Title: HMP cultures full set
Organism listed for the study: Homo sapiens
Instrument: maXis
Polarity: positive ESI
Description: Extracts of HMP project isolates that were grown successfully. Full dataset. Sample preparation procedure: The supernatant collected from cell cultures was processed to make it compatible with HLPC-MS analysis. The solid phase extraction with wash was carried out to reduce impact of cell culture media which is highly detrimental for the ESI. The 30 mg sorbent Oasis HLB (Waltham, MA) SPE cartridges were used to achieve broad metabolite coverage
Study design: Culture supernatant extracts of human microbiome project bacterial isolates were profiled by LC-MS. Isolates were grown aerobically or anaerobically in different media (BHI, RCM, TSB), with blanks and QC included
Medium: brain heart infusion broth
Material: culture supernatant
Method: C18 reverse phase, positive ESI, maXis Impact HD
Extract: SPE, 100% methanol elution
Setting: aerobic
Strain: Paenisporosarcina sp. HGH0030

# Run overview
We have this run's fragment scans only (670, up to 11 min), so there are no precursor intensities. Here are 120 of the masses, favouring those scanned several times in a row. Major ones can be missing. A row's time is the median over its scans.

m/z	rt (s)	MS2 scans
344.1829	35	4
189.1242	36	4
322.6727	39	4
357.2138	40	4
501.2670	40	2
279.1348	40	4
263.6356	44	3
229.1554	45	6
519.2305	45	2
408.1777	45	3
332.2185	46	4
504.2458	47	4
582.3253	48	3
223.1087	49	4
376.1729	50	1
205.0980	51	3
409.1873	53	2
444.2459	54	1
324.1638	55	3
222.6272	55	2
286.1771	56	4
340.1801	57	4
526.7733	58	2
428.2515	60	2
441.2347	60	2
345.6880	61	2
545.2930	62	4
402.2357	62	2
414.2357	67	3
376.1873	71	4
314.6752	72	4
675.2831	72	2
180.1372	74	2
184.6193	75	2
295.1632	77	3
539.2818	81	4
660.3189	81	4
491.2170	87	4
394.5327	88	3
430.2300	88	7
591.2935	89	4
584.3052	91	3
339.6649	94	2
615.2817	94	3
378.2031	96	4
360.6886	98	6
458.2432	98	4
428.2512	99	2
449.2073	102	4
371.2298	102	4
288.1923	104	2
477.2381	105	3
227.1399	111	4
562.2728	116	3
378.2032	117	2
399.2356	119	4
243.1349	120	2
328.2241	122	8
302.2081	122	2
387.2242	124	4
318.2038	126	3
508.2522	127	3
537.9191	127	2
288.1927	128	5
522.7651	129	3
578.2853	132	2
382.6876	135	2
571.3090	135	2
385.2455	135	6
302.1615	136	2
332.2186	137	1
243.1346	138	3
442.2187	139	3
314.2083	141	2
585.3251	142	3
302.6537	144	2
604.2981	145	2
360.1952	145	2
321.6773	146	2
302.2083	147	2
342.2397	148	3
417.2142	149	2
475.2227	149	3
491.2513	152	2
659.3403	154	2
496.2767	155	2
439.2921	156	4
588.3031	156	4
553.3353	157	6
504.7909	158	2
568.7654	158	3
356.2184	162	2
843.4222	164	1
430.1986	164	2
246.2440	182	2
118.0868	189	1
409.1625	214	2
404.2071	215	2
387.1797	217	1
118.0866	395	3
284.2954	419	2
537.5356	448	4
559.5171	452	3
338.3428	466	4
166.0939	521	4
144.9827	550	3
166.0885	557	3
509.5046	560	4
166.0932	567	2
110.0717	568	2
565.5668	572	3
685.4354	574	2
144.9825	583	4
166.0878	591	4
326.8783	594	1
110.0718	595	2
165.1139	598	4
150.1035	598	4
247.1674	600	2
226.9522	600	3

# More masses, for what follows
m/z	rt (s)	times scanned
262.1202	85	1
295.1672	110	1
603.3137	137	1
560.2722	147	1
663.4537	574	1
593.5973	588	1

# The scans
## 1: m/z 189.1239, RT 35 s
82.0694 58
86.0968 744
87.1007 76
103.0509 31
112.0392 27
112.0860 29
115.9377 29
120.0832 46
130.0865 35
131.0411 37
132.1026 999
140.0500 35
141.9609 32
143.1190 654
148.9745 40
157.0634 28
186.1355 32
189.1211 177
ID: Neutral formula C8H16N2O3 ([M+H]+); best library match Gly-Leu, SMILES CC(C)CC(NC(=O)CN)C(=O)O. Isomers are not excluded. (Organic acids and derivatives > Carboxylic acids and derivatives).
Fragment ions:
  189.1211 C8H17N2O3+ (precursor)
  132.1026 C6H14NO2+ (C2H3NO lost)
  86.0968 C5H12N+ (C3H5NO3 lost)

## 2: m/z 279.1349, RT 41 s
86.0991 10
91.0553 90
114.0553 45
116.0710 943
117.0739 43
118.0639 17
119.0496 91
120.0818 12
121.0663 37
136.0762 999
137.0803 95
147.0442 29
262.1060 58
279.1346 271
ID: tyrosyl-proline, C14H18N2O4, [M+H]+, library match (level 2). SMILES NC(Cc1ccc(O)cc1)C(=O)N1CCCC1C(=O)O. Belongs to Carboxylic acids and derivatives.
Fragment ions:
  279.1346 C14H19N2O4+ (precursor)
  262.1060 C14H16NO4+ (NH3 lost)
  147.0442 C9H7O2+ (C5H12N2O2 lost)
  136.0762 C8H10NO+ tyrosine immonium
  119.0496 C8H7O+ (C6H12N2O3 lost)
  116.0710 C5H10NO2+ (C9H9NO2 lost)
  114.0553 C5H8NO2+ (C9H11NO2 lost)

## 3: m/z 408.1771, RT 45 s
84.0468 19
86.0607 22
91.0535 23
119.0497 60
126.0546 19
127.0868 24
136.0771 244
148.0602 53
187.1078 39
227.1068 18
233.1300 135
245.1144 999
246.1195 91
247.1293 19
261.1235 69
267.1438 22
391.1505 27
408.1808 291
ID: Likely Tyr-Pro-Glu, NC(Cc1ccc(O)cc1)C(=O)N1CCCC1C(=O)NC(CCC(=O)O)C(=O)O or a close isomer (C19H25N3O7, [M+H]+).
Fragment ions:
  261.1235 C14H17N2O3+ (C5H9NO4 lost)
  233.1300 C18H17+
  148.0602 C5H10NO4+
  119.0497 C8H7O+

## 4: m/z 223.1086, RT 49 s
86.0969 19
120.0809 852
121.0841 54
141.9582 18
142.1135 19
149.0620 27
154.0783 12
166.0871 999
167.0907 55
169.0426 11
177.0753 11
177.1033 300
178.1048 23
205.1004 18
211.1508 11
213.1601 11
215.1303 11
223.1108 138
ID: [M+H]+, C11H14N2O3, NCC(=O)NC(Cc1ccccc1)C(=O)O, Glycyl-L-phenylalanine [level 2]. Compound class: Carboxylic acids and derivatives.
Fragment ions:
  120.0809 C8H10N+ phenylalanine immonium

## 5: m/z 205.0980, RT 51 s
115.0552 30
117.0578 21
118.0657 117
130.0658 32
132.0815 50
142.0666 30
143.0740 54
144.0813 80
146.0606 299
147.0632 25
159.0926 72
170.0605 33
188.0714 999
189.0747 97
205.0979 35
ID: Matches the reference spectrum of Tryptophan. Formula C11H12N2O2, ion [M+H]+, structure NC(Cc1c[nH]c2ccccc12)C(=O)O. Could also be O=C(O)CNCc1c[nH]c2ccccc12. Belongs to Indoles and derivatives.
Fragment ions:
  205.0979 C11H13N2O2+ (precursor)
  188.0714 C11H10NO2+ (NH3 lost)
  170.0605 C11H8NO+ (H2O + NH3 lost)
  146.0606 C9H8NO+ (C2H5NO lost)
  144.0813 C10H10N+ (CH3NO2 lost)
  132.0815 C9H10N+ (C2H3NO2 lost)
  130.0658 C9H8N+ (C2H5NO2 lost)
  118.0657 C8H8N+ (C3H5NO2 lost)

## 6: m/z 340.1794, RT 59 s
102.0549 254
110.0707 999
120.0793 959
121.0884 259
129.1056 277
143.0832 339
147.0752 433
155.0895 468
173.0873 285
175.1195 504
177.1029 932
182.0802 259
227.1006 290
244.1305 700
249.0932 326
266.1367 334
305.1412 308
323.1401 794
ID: Tentatively Alogliptin, Cn1c(=O)cc(N2CCCC(N)C2)n(Cc2ccccc2C#N)c1=O or a related isomer (C18H21N5O2, [M+H]+). This scan alone may not settle the call.
Fragment ions:
  244.1305 C13H16N4O+•
  182.0802 C7H10N4O2+•
  177.1029 C10H13N2O+ (C8H9N3O lost)
  175.1195 C6H15N4O2+ (C12H7N lost)
  121.0884 C8H11N+•
  120.0793 C8H10N+
  110.0707 C5H8N3+
  102.0549 C4H8NO2+
Possible structures for C18H21N5O2 [M+H]+ (probability):
  Alogliptin, Cn1c(=O)cc(N2CCCC(N)C2)n(Cc2ccccc2C#N)c1=O 0.35
  other 0.65

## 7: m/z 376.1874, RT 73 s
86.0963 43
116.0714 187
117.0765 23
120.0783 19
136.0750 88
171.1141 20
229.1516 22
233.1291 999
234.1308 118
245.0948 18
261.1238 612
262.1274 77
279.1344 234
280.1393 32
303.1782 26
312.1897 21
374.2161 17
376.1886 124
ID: Likely Pro-Tyr-Pro, O=C(NC(Cc1ccc(O)cc1)C(=O)N1CCCC1C(=O)O)C1CCCN1 or a close isomer (C19H25N3O5, [M+H]+).
Fragment ions:
  376.1886 C19H26N3O5+ (precursor)
  279.1344 C14H19N2O4+ (C5H7NO lost)
  261.1238 C14H17N2O3+ (C5H9NO2 lost)
  233.1291 C13H17N2O2+ (C6H9NO3 lost)
  136.0750 C8H10NO+
  116.0714 C5H10NO2+
  86.0963 C5H12N+

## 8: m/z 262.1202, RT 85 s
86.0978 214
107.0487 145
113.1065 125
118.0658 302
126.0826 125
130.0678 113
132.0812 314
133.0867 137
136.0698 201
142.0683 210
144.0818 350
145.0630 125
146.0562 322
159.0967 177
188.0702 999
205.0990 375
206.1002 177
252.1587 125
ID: Tentatively Glycyl-tryptophan, NCC(=O)NC(Cc1c[nH]c2ccccc12)C(=O)O or a related isomer (C13H15N3O3, [M+H]+).

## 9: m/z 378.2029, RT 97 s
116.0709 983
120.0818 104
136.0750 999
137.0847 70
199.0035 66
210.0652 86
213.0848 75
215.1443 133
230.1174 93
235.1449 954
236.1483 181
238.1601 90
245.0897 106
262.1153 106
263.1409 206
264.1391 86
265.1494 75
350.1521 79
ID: Likely Tyr-Val-Pro, CC(C)C(NC(=O)C(N)Cc1ccc(O)cc1)C(=O)N1CCCC1C(=O)O or a close isomer (C19H27N3O5, [M+H]+). Likely class: Carboxylic acids and derivatives.
Fragment ions:
  264.1391 C18H18NO+
  263.1409 C17H17N3+•
  245.0897 C13H13N2O3+ (C6H15NO2 lost)
  238.1601 C17H20N+ (C2H8N2O5 lost)
  235.1449 C13H19N2O2+ (C6H9NO3 lost)
  230.1174 C14H16NO2+ (C5H12N2O3 lost)
  213.0848 C9H13N2O4+ (C10H15NO lost)
  136.0750 C8H10NO+
  116.0709 C5H10NO2+

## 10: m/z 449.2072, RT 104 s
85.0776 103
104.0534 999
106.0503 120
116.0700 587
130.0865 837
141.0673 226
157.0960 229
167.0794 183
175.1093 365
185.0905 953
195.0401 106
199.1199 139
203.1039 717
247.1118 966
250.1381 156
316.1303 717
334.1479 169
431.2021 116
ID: Likely CSCCC(NC(=O)C(NC(=O)C(N)C(C)O)C(C)O)C(=O)N1CCCC1C(=O)O or a close isomer (C18H32N4O7S, [M+H]+). Likely class: Carboxylic acids and derivatives.
Fragment ions:
  334.1479 C12H22N4O7+•
  247.1118 C10H19N2O3S+
  203.1039 C11H13N3O+•
  195.0401 C8H7N2O4+
  185.0905 C8H13N2O3+
  175.1093 C10H13N3+•
  157.0960 C7H13N2O2+
  130.0865 C6H12NO2+
  116.0700 C5H10NO2+
  106.0503 C3H8NO3+
  104.0534 C4H10NS+

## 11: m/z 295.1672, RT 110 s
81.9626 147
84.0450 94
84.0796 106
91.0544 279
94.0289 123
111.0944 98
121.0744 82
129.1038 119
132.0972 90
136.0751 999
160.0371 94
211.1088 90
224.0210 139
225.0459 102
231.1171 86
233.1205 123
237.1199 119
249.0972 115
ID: Tentatively H-Tyr-Leu-OH, CC(C)CC(NC(=O)C(N)Cc1ccc(O)cc1)C(=O)O or a related isomer (C15H22N2O4, [M+H]+). Likely class: Carboxylic acids and derivatives. This scan alone may not settle the call.
Fragment ions:
  249.0972 C13H15NO4+•
  136.0751 C8H10NO+ (C7H13NO3 lost)
  94.0289 C5H4NO+
  91.0544 C7H7+
  84.0796 C5H10N+
  84.0450 C4H6NO+

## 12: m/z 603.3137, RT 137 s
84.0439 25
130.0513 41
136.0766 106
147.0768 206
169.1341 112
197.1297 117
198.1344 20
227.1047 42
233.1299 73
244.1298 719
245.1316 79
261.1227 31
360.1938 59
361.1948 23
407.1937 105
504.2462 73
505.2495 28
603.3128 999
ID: Likely CC(C)C(N)C(=O)N1CCCC1C(=O)NC(Cc1ccc(O)cc1)C(=O)N1CCCC1C(=O)NC(CCC(N)=O)C(=O)O or a close isomer (C29H42N6O8, [M+H]+). Likely class: Polypeptides.
Fragment ions:
  603.3128 C29H43N6O8+ (precursor)
  360.1938 C24H26NO2+
  261.1227 C14H17N2O3+
  169.1341 C9H17N2O+
  147.0768 C5H11N2O3+

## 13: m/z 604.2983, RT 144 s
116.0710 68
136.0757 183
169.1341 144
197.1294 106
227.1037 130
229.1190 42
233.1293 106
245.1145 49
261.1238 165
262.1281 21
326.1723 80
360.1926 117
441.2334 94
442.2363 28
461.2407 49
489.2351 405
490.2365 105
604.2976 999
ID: Likely beta-casochemotide-1, CC(C)C(NC(=O)C1CCCN1C(=O)C(N)Cc1ccc(O)cc1)C(=O)NC(CCC(=O)O)C(=O)N1CCCC1C(=O)O or a close isomer (C29H41N5O9, [M+H]+). Likely class: Polypeptides.
Fragment ions:
  604.2976 C29H42N5O9+ (precursor)
  489.2351 C24H33N4O7+ (C5H9NO2 lost)
  441.2334 C20H33N4O7+ (C9H9NO2 lost)
  261.1238 C14H17N2O3+
  245.1145 C13H15N3O2+•
  233.1293 C13H17N2O2+
  229.1190 C10H17N2O4+
  227.1037 C10H15N2O4+
  197.1294 C10H17N2O2+
  169.1341 C9H17N2O+
  136.0757 C8H10NO+
  116.0710 C5H10NO2+

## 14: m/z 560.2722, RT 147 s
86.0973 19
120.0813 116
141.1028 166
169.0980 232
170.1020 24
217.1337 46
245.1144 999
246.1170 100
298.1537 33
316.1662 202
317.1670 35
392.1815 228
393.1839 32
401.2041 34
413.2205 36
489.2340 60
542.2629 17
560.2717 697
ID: Likely CC(N)C(=O)N1CCCC1C(=O)NC(Cc1ccccc1)C(=O)N1CCCC1C(=O)NC(CCC(=O)O)C(=O)O or a close isomer (C27H37N5O8, [M+H]+). Likely class: Polypeptides.
Fragment ions:
  560.2717 C27H38N5O8+ (precursor)
  489.2340 C24H33N4O7+ (C3H5NO lost)
  245.1144 C13H15N3O2+•
  217.1337 C13H17N2O+
  141.1028 C7H13N2O+
  120.0813 C8H10N+

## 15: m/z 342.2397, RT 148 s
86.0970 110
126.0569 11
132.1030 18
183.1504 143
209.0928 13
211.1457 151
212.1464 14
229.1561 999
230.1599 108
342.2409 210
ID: C17H31N3O4, seen as [M+H]+. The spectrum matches diprotin A, CCC(C)C(N)C(=O)N1CCCC1C(=O)NC(C(=O)O)C(C)CC (MSI level 2). A positional isomer or stereoisomer could give the same spectrum.
Fragment ions:
  342.2409 C17H32N3O4+ (precursor)
  229.1561 C14H19N3+•
  86.0970 C5H12N+

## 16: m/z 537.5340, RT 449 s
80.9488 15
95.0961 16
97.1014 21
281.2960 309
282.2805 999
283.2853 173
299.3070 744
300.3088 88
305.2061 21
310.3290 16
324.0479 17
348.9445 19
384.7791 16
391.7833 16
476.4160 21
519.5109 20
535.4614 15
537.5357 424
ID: Tentatively N-[2-(hexadecanoylamino)ethyl]hexadecanamide, CCCCCCCCCCCCCCCC(=O)NCCNC(=O)CCCCCCCCCCCCCCC or a related isomer (C34H68N2O2, [M+H]+).
Fragment ions:
  537.5357 C34H69N2O2+ (precursor)
  299.3070 C18H39N2O+
  282.2805 C18H36NO+
  281.2960 C18H37N2+

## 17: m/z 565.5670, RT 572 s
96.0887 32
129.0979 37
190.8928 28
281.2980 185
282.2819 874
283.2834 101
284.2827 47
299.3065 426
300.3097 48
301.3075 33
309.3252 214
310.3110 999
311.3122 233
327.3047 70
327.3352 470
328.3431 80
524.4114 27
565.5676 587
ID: Likely N-[2-(hexadecanoylamino)ethyl]octadecanamide, CCCCCCCCCCCCCCCCCC(=O)NCCNC(=O)CCCCCCCCCCCCCCC or a close isomer (C36H72N2O2, [M+H]+). Likely class: Fatty Acyls. This scan alone may not settle the call.
Fragment ions:
  565.5676 C36H73N2O2+ (precursor)
  327.3352 C20H43N2O+
  310.3110 C20H40NO+
  309.3252 C20H41N2+
  299.3065 C18H39N2O+

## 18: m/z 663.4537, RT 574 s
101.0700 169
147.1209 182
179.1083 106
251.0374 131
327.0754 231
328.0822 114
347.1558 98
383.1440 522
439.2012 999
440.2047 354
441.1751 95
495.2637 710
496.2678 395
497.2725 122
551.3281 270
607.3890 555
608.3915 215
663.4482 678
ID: Likely Tris(2,4-di-tert-butylphenyl)phosphate, CC(C)(C)c1ccc(OP(=O)(Oc2ccc(C(C)(C)C)cc2C(C)(C)C)Oc2ccc(C(C)(C)C)cc2C(C)(C)C)c(C(C)(C)C)c1 (C42H63O4P, [M+H]+). Likely class: Organic phosphoric acids and derivatives.
Fragment ions:
  663.4482 C42H64O4P+ (precursor)
  607.3890 C38H56O4P+ (C4H8 lost)
  551.3281 C34H48O4P+ (C8H16 lost)
  495.2637 C30H40O4P+ (C12H24 lost)
  439.2012 C26H32O4P+
  327.0754 C18H16O4P+
Possible structures for C42H63O4P [M+H]+ (probability):
  Tris(2,4-di-tert-butylphenyl)phosphate, CC(C)(C)c1ccc(OP(=O)(Oc2ccc(C(C)(C)C)cc2C(C)(C)C)Oc2ccc(C(C)(C)C)cc2C(C)(C)C)c(C(C)(C)C)c1 0.77
  other 0.23

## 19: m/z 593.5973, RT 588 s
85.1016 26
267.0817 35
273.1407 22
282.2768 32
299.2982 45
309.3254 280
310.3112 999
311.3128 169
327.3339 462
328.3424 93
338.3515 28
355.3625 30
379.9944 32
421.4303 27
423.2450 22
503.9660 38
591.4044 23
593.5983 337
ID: Likely CCCCCCCCCCCCCCCCCC(=O)NCCNC(=O)CCCCCCCCCCCCCCCCC or a close isomer (C38H76N2O2, [M+H]+).
Fragment ions:
  593.5983 C38H77N2O2+ (precursor)
  327.3339 C20H43N2O+
  310.3112 C20H40NO+
  309.3254 C20H41N2+

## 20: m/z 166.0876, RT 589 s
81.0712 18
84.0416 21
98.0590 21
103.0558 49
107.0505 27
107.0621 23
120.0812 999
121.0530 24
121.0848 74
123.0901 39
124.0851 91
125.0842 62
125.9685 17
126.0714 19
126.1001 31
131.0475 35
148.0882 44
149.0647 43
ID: Likely Phenylalanine, NC(Cc1ccccc1)C(=O)O (C9H11NO2, [M+H]+). Likely class: Carboxylic acids and derivatives.
Fragment ions:
  120.0812 C8H10N+ phenylalanine immonium
Possible structures for C9H11NO2 [M+H]+ (probability):
  Phenylalanine, NC(Cc1ccccc1)C(=O)O 0.88
  other 0.12

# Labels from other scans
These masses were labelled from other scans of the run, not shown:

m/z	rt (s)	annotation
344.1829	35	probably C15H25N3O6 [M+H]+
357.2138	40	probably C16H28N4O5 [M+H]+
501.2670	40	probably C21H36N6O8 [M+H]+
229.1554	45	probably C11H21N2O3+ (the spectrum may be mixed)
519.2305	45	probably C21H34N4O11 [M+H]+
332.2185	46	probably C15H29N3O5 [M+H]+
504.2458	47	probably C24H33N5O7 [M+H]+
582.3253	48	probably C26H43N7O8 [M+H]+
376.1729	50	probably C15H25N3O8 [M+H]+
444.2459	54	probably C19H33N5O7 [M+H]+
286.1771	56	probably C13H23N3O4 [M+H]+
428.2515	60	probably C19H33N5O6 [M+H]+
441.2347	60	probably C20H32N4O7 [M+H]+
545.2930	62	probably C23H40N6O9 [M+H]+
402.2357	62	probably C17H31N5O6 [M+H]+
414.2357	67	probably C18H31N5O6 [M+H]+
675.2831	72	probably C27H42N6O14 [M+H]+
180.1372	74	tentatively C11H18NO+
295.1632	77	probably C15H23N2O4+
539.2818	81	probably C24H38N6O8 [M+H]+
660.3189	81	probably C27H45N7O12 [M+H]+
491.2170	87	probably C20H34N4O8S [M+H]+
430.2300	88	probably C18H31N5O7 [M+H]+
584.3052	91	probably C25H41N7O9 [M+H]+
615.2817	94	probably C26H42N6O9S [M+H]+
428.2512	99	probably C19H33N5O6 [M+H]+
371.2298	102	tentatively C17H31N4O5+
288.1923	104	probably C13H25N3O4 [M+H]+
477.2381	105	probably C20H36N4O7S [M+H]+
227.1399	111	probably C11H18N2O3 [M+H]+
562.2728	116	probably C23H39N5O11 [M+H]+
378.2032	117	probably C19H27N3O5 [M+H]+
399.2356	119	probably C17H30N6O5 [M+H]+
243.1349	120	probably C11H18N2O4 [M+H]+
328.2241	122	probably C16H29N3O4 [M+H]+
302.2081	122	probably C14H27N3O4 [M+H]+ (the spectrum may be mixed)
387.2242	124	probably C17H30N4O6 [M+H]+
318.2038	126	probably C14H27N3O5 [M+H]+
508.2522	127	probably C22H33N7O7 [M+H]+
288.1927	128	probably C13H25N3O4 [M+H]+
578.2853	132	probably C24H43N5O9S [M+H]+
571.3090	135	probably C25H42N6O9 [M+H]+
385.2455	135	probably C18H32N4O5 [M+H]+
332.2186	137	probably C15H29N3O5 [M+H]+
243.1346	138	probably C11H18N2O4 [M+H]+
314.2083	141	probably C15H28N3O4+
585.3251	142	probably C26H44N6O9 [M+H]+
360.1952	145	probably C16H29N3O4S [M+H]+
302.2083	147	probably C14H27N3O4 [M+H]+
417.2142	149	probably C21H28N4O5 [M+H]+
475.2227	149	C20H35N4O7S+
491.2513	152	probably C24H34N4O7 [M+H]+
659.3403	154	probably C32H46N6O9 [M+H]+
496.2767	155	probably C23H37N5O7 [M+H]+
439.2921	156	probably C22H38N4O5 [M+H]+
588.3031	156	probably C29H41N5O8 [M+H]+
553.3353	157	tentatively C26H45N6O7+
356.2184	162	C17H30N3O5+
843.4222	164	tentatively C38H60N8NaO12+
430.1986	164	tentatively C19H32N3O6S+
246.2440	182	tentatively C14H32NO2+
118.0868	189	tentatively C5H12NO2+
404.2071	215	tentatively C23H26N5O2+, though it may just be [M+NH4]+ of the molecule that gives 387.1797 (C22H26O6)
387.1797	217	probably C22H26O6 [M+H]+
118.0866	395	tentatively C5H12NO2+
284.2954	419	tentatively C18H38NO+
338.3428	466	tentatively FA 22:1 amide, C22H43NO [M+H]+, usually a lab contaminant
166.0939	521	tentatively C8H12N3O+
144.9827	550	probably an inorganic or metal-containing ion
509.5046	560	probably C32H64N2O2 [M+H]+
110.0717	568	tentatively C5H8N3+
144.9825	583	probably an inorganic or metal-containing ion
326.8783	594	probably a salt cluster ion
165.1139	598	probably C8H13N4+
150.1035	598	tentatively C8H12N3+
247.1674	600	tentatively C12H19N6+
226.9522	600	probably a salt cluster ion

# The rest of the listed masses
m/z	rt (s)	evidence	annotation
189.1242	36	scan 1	putatively Gly-Leu or an isomer, C8H16N2O3 [M+H]+
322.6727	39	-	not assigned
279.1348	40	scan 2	putatively tyrosyl-proline, C14H18N2O4 [M+H]+
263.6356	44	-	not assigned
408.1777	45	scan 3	likely Tyr-Pro-Glu or an isomer, C19H25N3O7 [M+H]+
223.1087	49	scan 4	putatively Glycyl-L-phenylalanine, C11H14N2O3 [M+H]+
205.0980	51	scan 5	putatively Tryptophan or an isomer, C11H12N2O2 [M+H]+
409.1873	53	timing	probably [2M+H]+ of the molecule that gives 205.0980 (putatively Tryptophan or an isomer)
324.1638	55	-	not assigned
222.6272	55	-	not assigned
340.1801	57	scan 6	tentatively Alogliptin or an isomer, C18H21N5O2 [M+H]+
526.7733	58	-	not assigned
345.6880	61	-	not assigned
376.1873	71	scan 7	likely Pro-Tyr-Pro or an isomer, C19H25N3O5 [M+H]+
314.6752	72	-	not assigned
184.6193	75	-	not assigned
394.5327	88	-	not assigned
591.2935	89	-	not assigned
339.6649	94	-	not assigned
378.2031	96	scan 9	likely Tyr-Val-Pro or an isomer, C19H27N3O5 [M+H]+
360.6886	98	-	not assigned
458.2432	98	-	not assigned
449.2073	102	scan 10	likely CSCCC(NC(=O)C(NC(=O)C(N)C(C)O)C(C)O)C(=O)N1CCCC1C(=O)O or an isomer, C18H32N4O7S [M+H]+
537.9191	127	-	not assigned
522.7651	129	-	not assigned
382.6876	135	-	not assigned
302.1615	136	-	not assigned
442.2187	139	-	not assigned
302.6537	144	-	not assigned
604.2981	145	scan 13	likely beta-casochemotide-1 or an isomer, C29H41N5O9 [M+H]+
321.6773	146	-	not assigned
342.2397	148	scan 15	putatively diprotin A or an isomer, C17H31N3O4 [M+H]+
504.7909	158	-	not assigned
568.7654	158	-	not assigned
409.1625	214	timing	probably [M+Na]+ of the molecule that gives 387.1797 (C22H26O6)
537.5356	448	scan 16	tentatively N-[2-(hexadecanoylamino)ethyl]hexadecanamide or an isomer, C34H68N2O2 [M+H]+, usually a lab contaminant
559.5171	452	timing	probably [M+Na]+ of the molecule that gives 537.5356 (tentatively N-[2-(hexadecanoylamino)ethyl]hexadecanamide or an isomer), usually a lab contaminant
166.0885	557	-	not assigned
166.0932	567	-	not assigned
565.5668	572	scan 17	likely N-[2-(hexadecanoylamino)ethyl]octadecanamide or an isomer, C36H72N2O2 [M+H]+, usually a lab contaminant
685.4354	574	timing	probably [M+Na]+ of the molecule that gives 663.4537 (likely Tris(2,4-di-tert-butylphenyl)phosphate), usually a lab contaminant
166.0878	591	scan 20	likely Phenylalanine, C9H11NO2 [M+H]+
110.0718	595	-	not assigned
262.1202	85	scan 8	tentatively Glycyl-tryptophan or an isomer, C13H15N3O3 [M+H]+
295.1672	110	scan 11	tentatively H-Tyr-Leu-OH or an isomer, C15H22N2O4 [M+H]+
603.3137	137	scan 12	likely CC(C)C(N)C(=O)N1CCCC1C(=O)NC(Cc1ccc(O)cc1)C(=O)N1CCCC1C(=O)NC(CCC(N)=O)C(=O)O or an isomer, C29H42N6O8 [M+H]+
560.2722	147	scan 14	likely CC(N)C(=O)N1CCCC1C(=O)NC(Cc1ccccc1)C(=O)N1CCCC1C(=O)NC(CCC(=O)O)C(=O)O or an isomer, C27H37N5O8 [M+H]+
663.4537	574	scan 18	likely Tris(2,4-di-tert-butylphenyl)phosphate, C42H63O4P [M+H]+, usually a lab contaminant
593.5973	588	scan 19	likely CCCCCCCCCCCCCCCCCC(=O)NCCNC(=O)CCCCCCCCCCCCCCCCC or an isomer, C38H76N2O2 [M+H]+, usually a lab contaminant

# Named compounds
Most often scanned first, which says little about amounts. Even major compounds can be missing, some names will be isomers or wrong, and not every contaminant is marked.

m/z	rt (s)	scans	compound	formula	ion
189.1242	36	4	putatively Gly-Leu or an isomer	C8H16N2O3	[M+H]+
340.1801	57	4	tentatively Alogliptin or an isomer	C18H21N5O2	[M+H]+
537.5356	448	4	tentatively N-[2-(hexadecanoylamino)ethyl]hexadecanamide or an isomer, usually a lab contaminant	C34H68N2O2	[M+H]+
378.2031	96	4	likely Tyr-Val-Pro or an isomer	C19H27N3O5	[M+H]+
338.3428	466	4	tentatively FA 22:1 amide, usually a lab contaminant	C22H43NO	[M+H]+
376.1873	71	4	likely Pro-Tyr-Pro or an isomer	C19H25N3O5	[M+H]+
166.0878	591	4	likely Phenylalanine	C9H11NO2	[M+H]+
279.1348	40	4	putatively tyrosyl-proline	C14H18N2O4	[M+H]+
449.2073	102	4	likely CSCCC(NC(=O)C(NC(=O)C(N)C(C)O)C(C)O)C(=O)N1CCCC1C(=O)O or an isomer	C18H32N4O7S	[M+H]+
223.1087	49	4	putatively Glycyl-L-phenylalanine	C11H14N2O3	[M+H]+
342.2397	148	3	putatively diprotin A or an isomer	C17H31N3O4	[M+H]+
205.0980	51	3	putatively Tryptophan or an isomer	C11H12N2O2	[M+H]+
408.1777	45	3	likely Tyr-Pro-Glu or an isomer	C19H25N3O7	[M+H]+
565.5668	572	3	likely N-[2-(hexadecanoylamino)ethyl]octadecanamide or an isomer, usually a lab contaminant	C36H72N2O2	[M+H]+
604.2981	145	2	likely beta-casochemotide-1 or an isomer	C29H41N5O9	[M+H]+
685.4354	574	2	likely Tris(2,4-di-tert-butylphenyl)phosphate, usually a lab contaminant	C42H63O4P	probably [M+Na]+
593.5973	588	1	likely CCCCCCCCCCCCCCCCCC(=O)NCCNC(=O)CCCCCCCCCCCCCCCCC or an isomer, usually a lab contaminant	C38H76N2O2	[M+H]+
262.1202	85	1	tentatively Glycyl-tryptophan or an isomer	C13H15N3O3	[M+H]+
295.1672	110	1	tentatively H-Tyr-Leu-OH or an isomer	C15H22N2O4	[M+H]+
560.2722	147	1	likely CC(N)C(=O)N1CCCC1C(=O)NC(Cc1ccccc1)C(=O)N1CCCC1C(=O)NC(CCC(=O)O)C(=O)O or an isomer	C27H37N5O8	[M+H]+
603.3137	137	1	likely CC(C)C(N)C(=O)N1CCCC1C(=O)NC(Cc1ccc(O)cc1)C(=O)N1CCCC1C(=O)NC(CCC(N)=O)C(=O)O or an isomer	C29H42N6O8	[M+H]+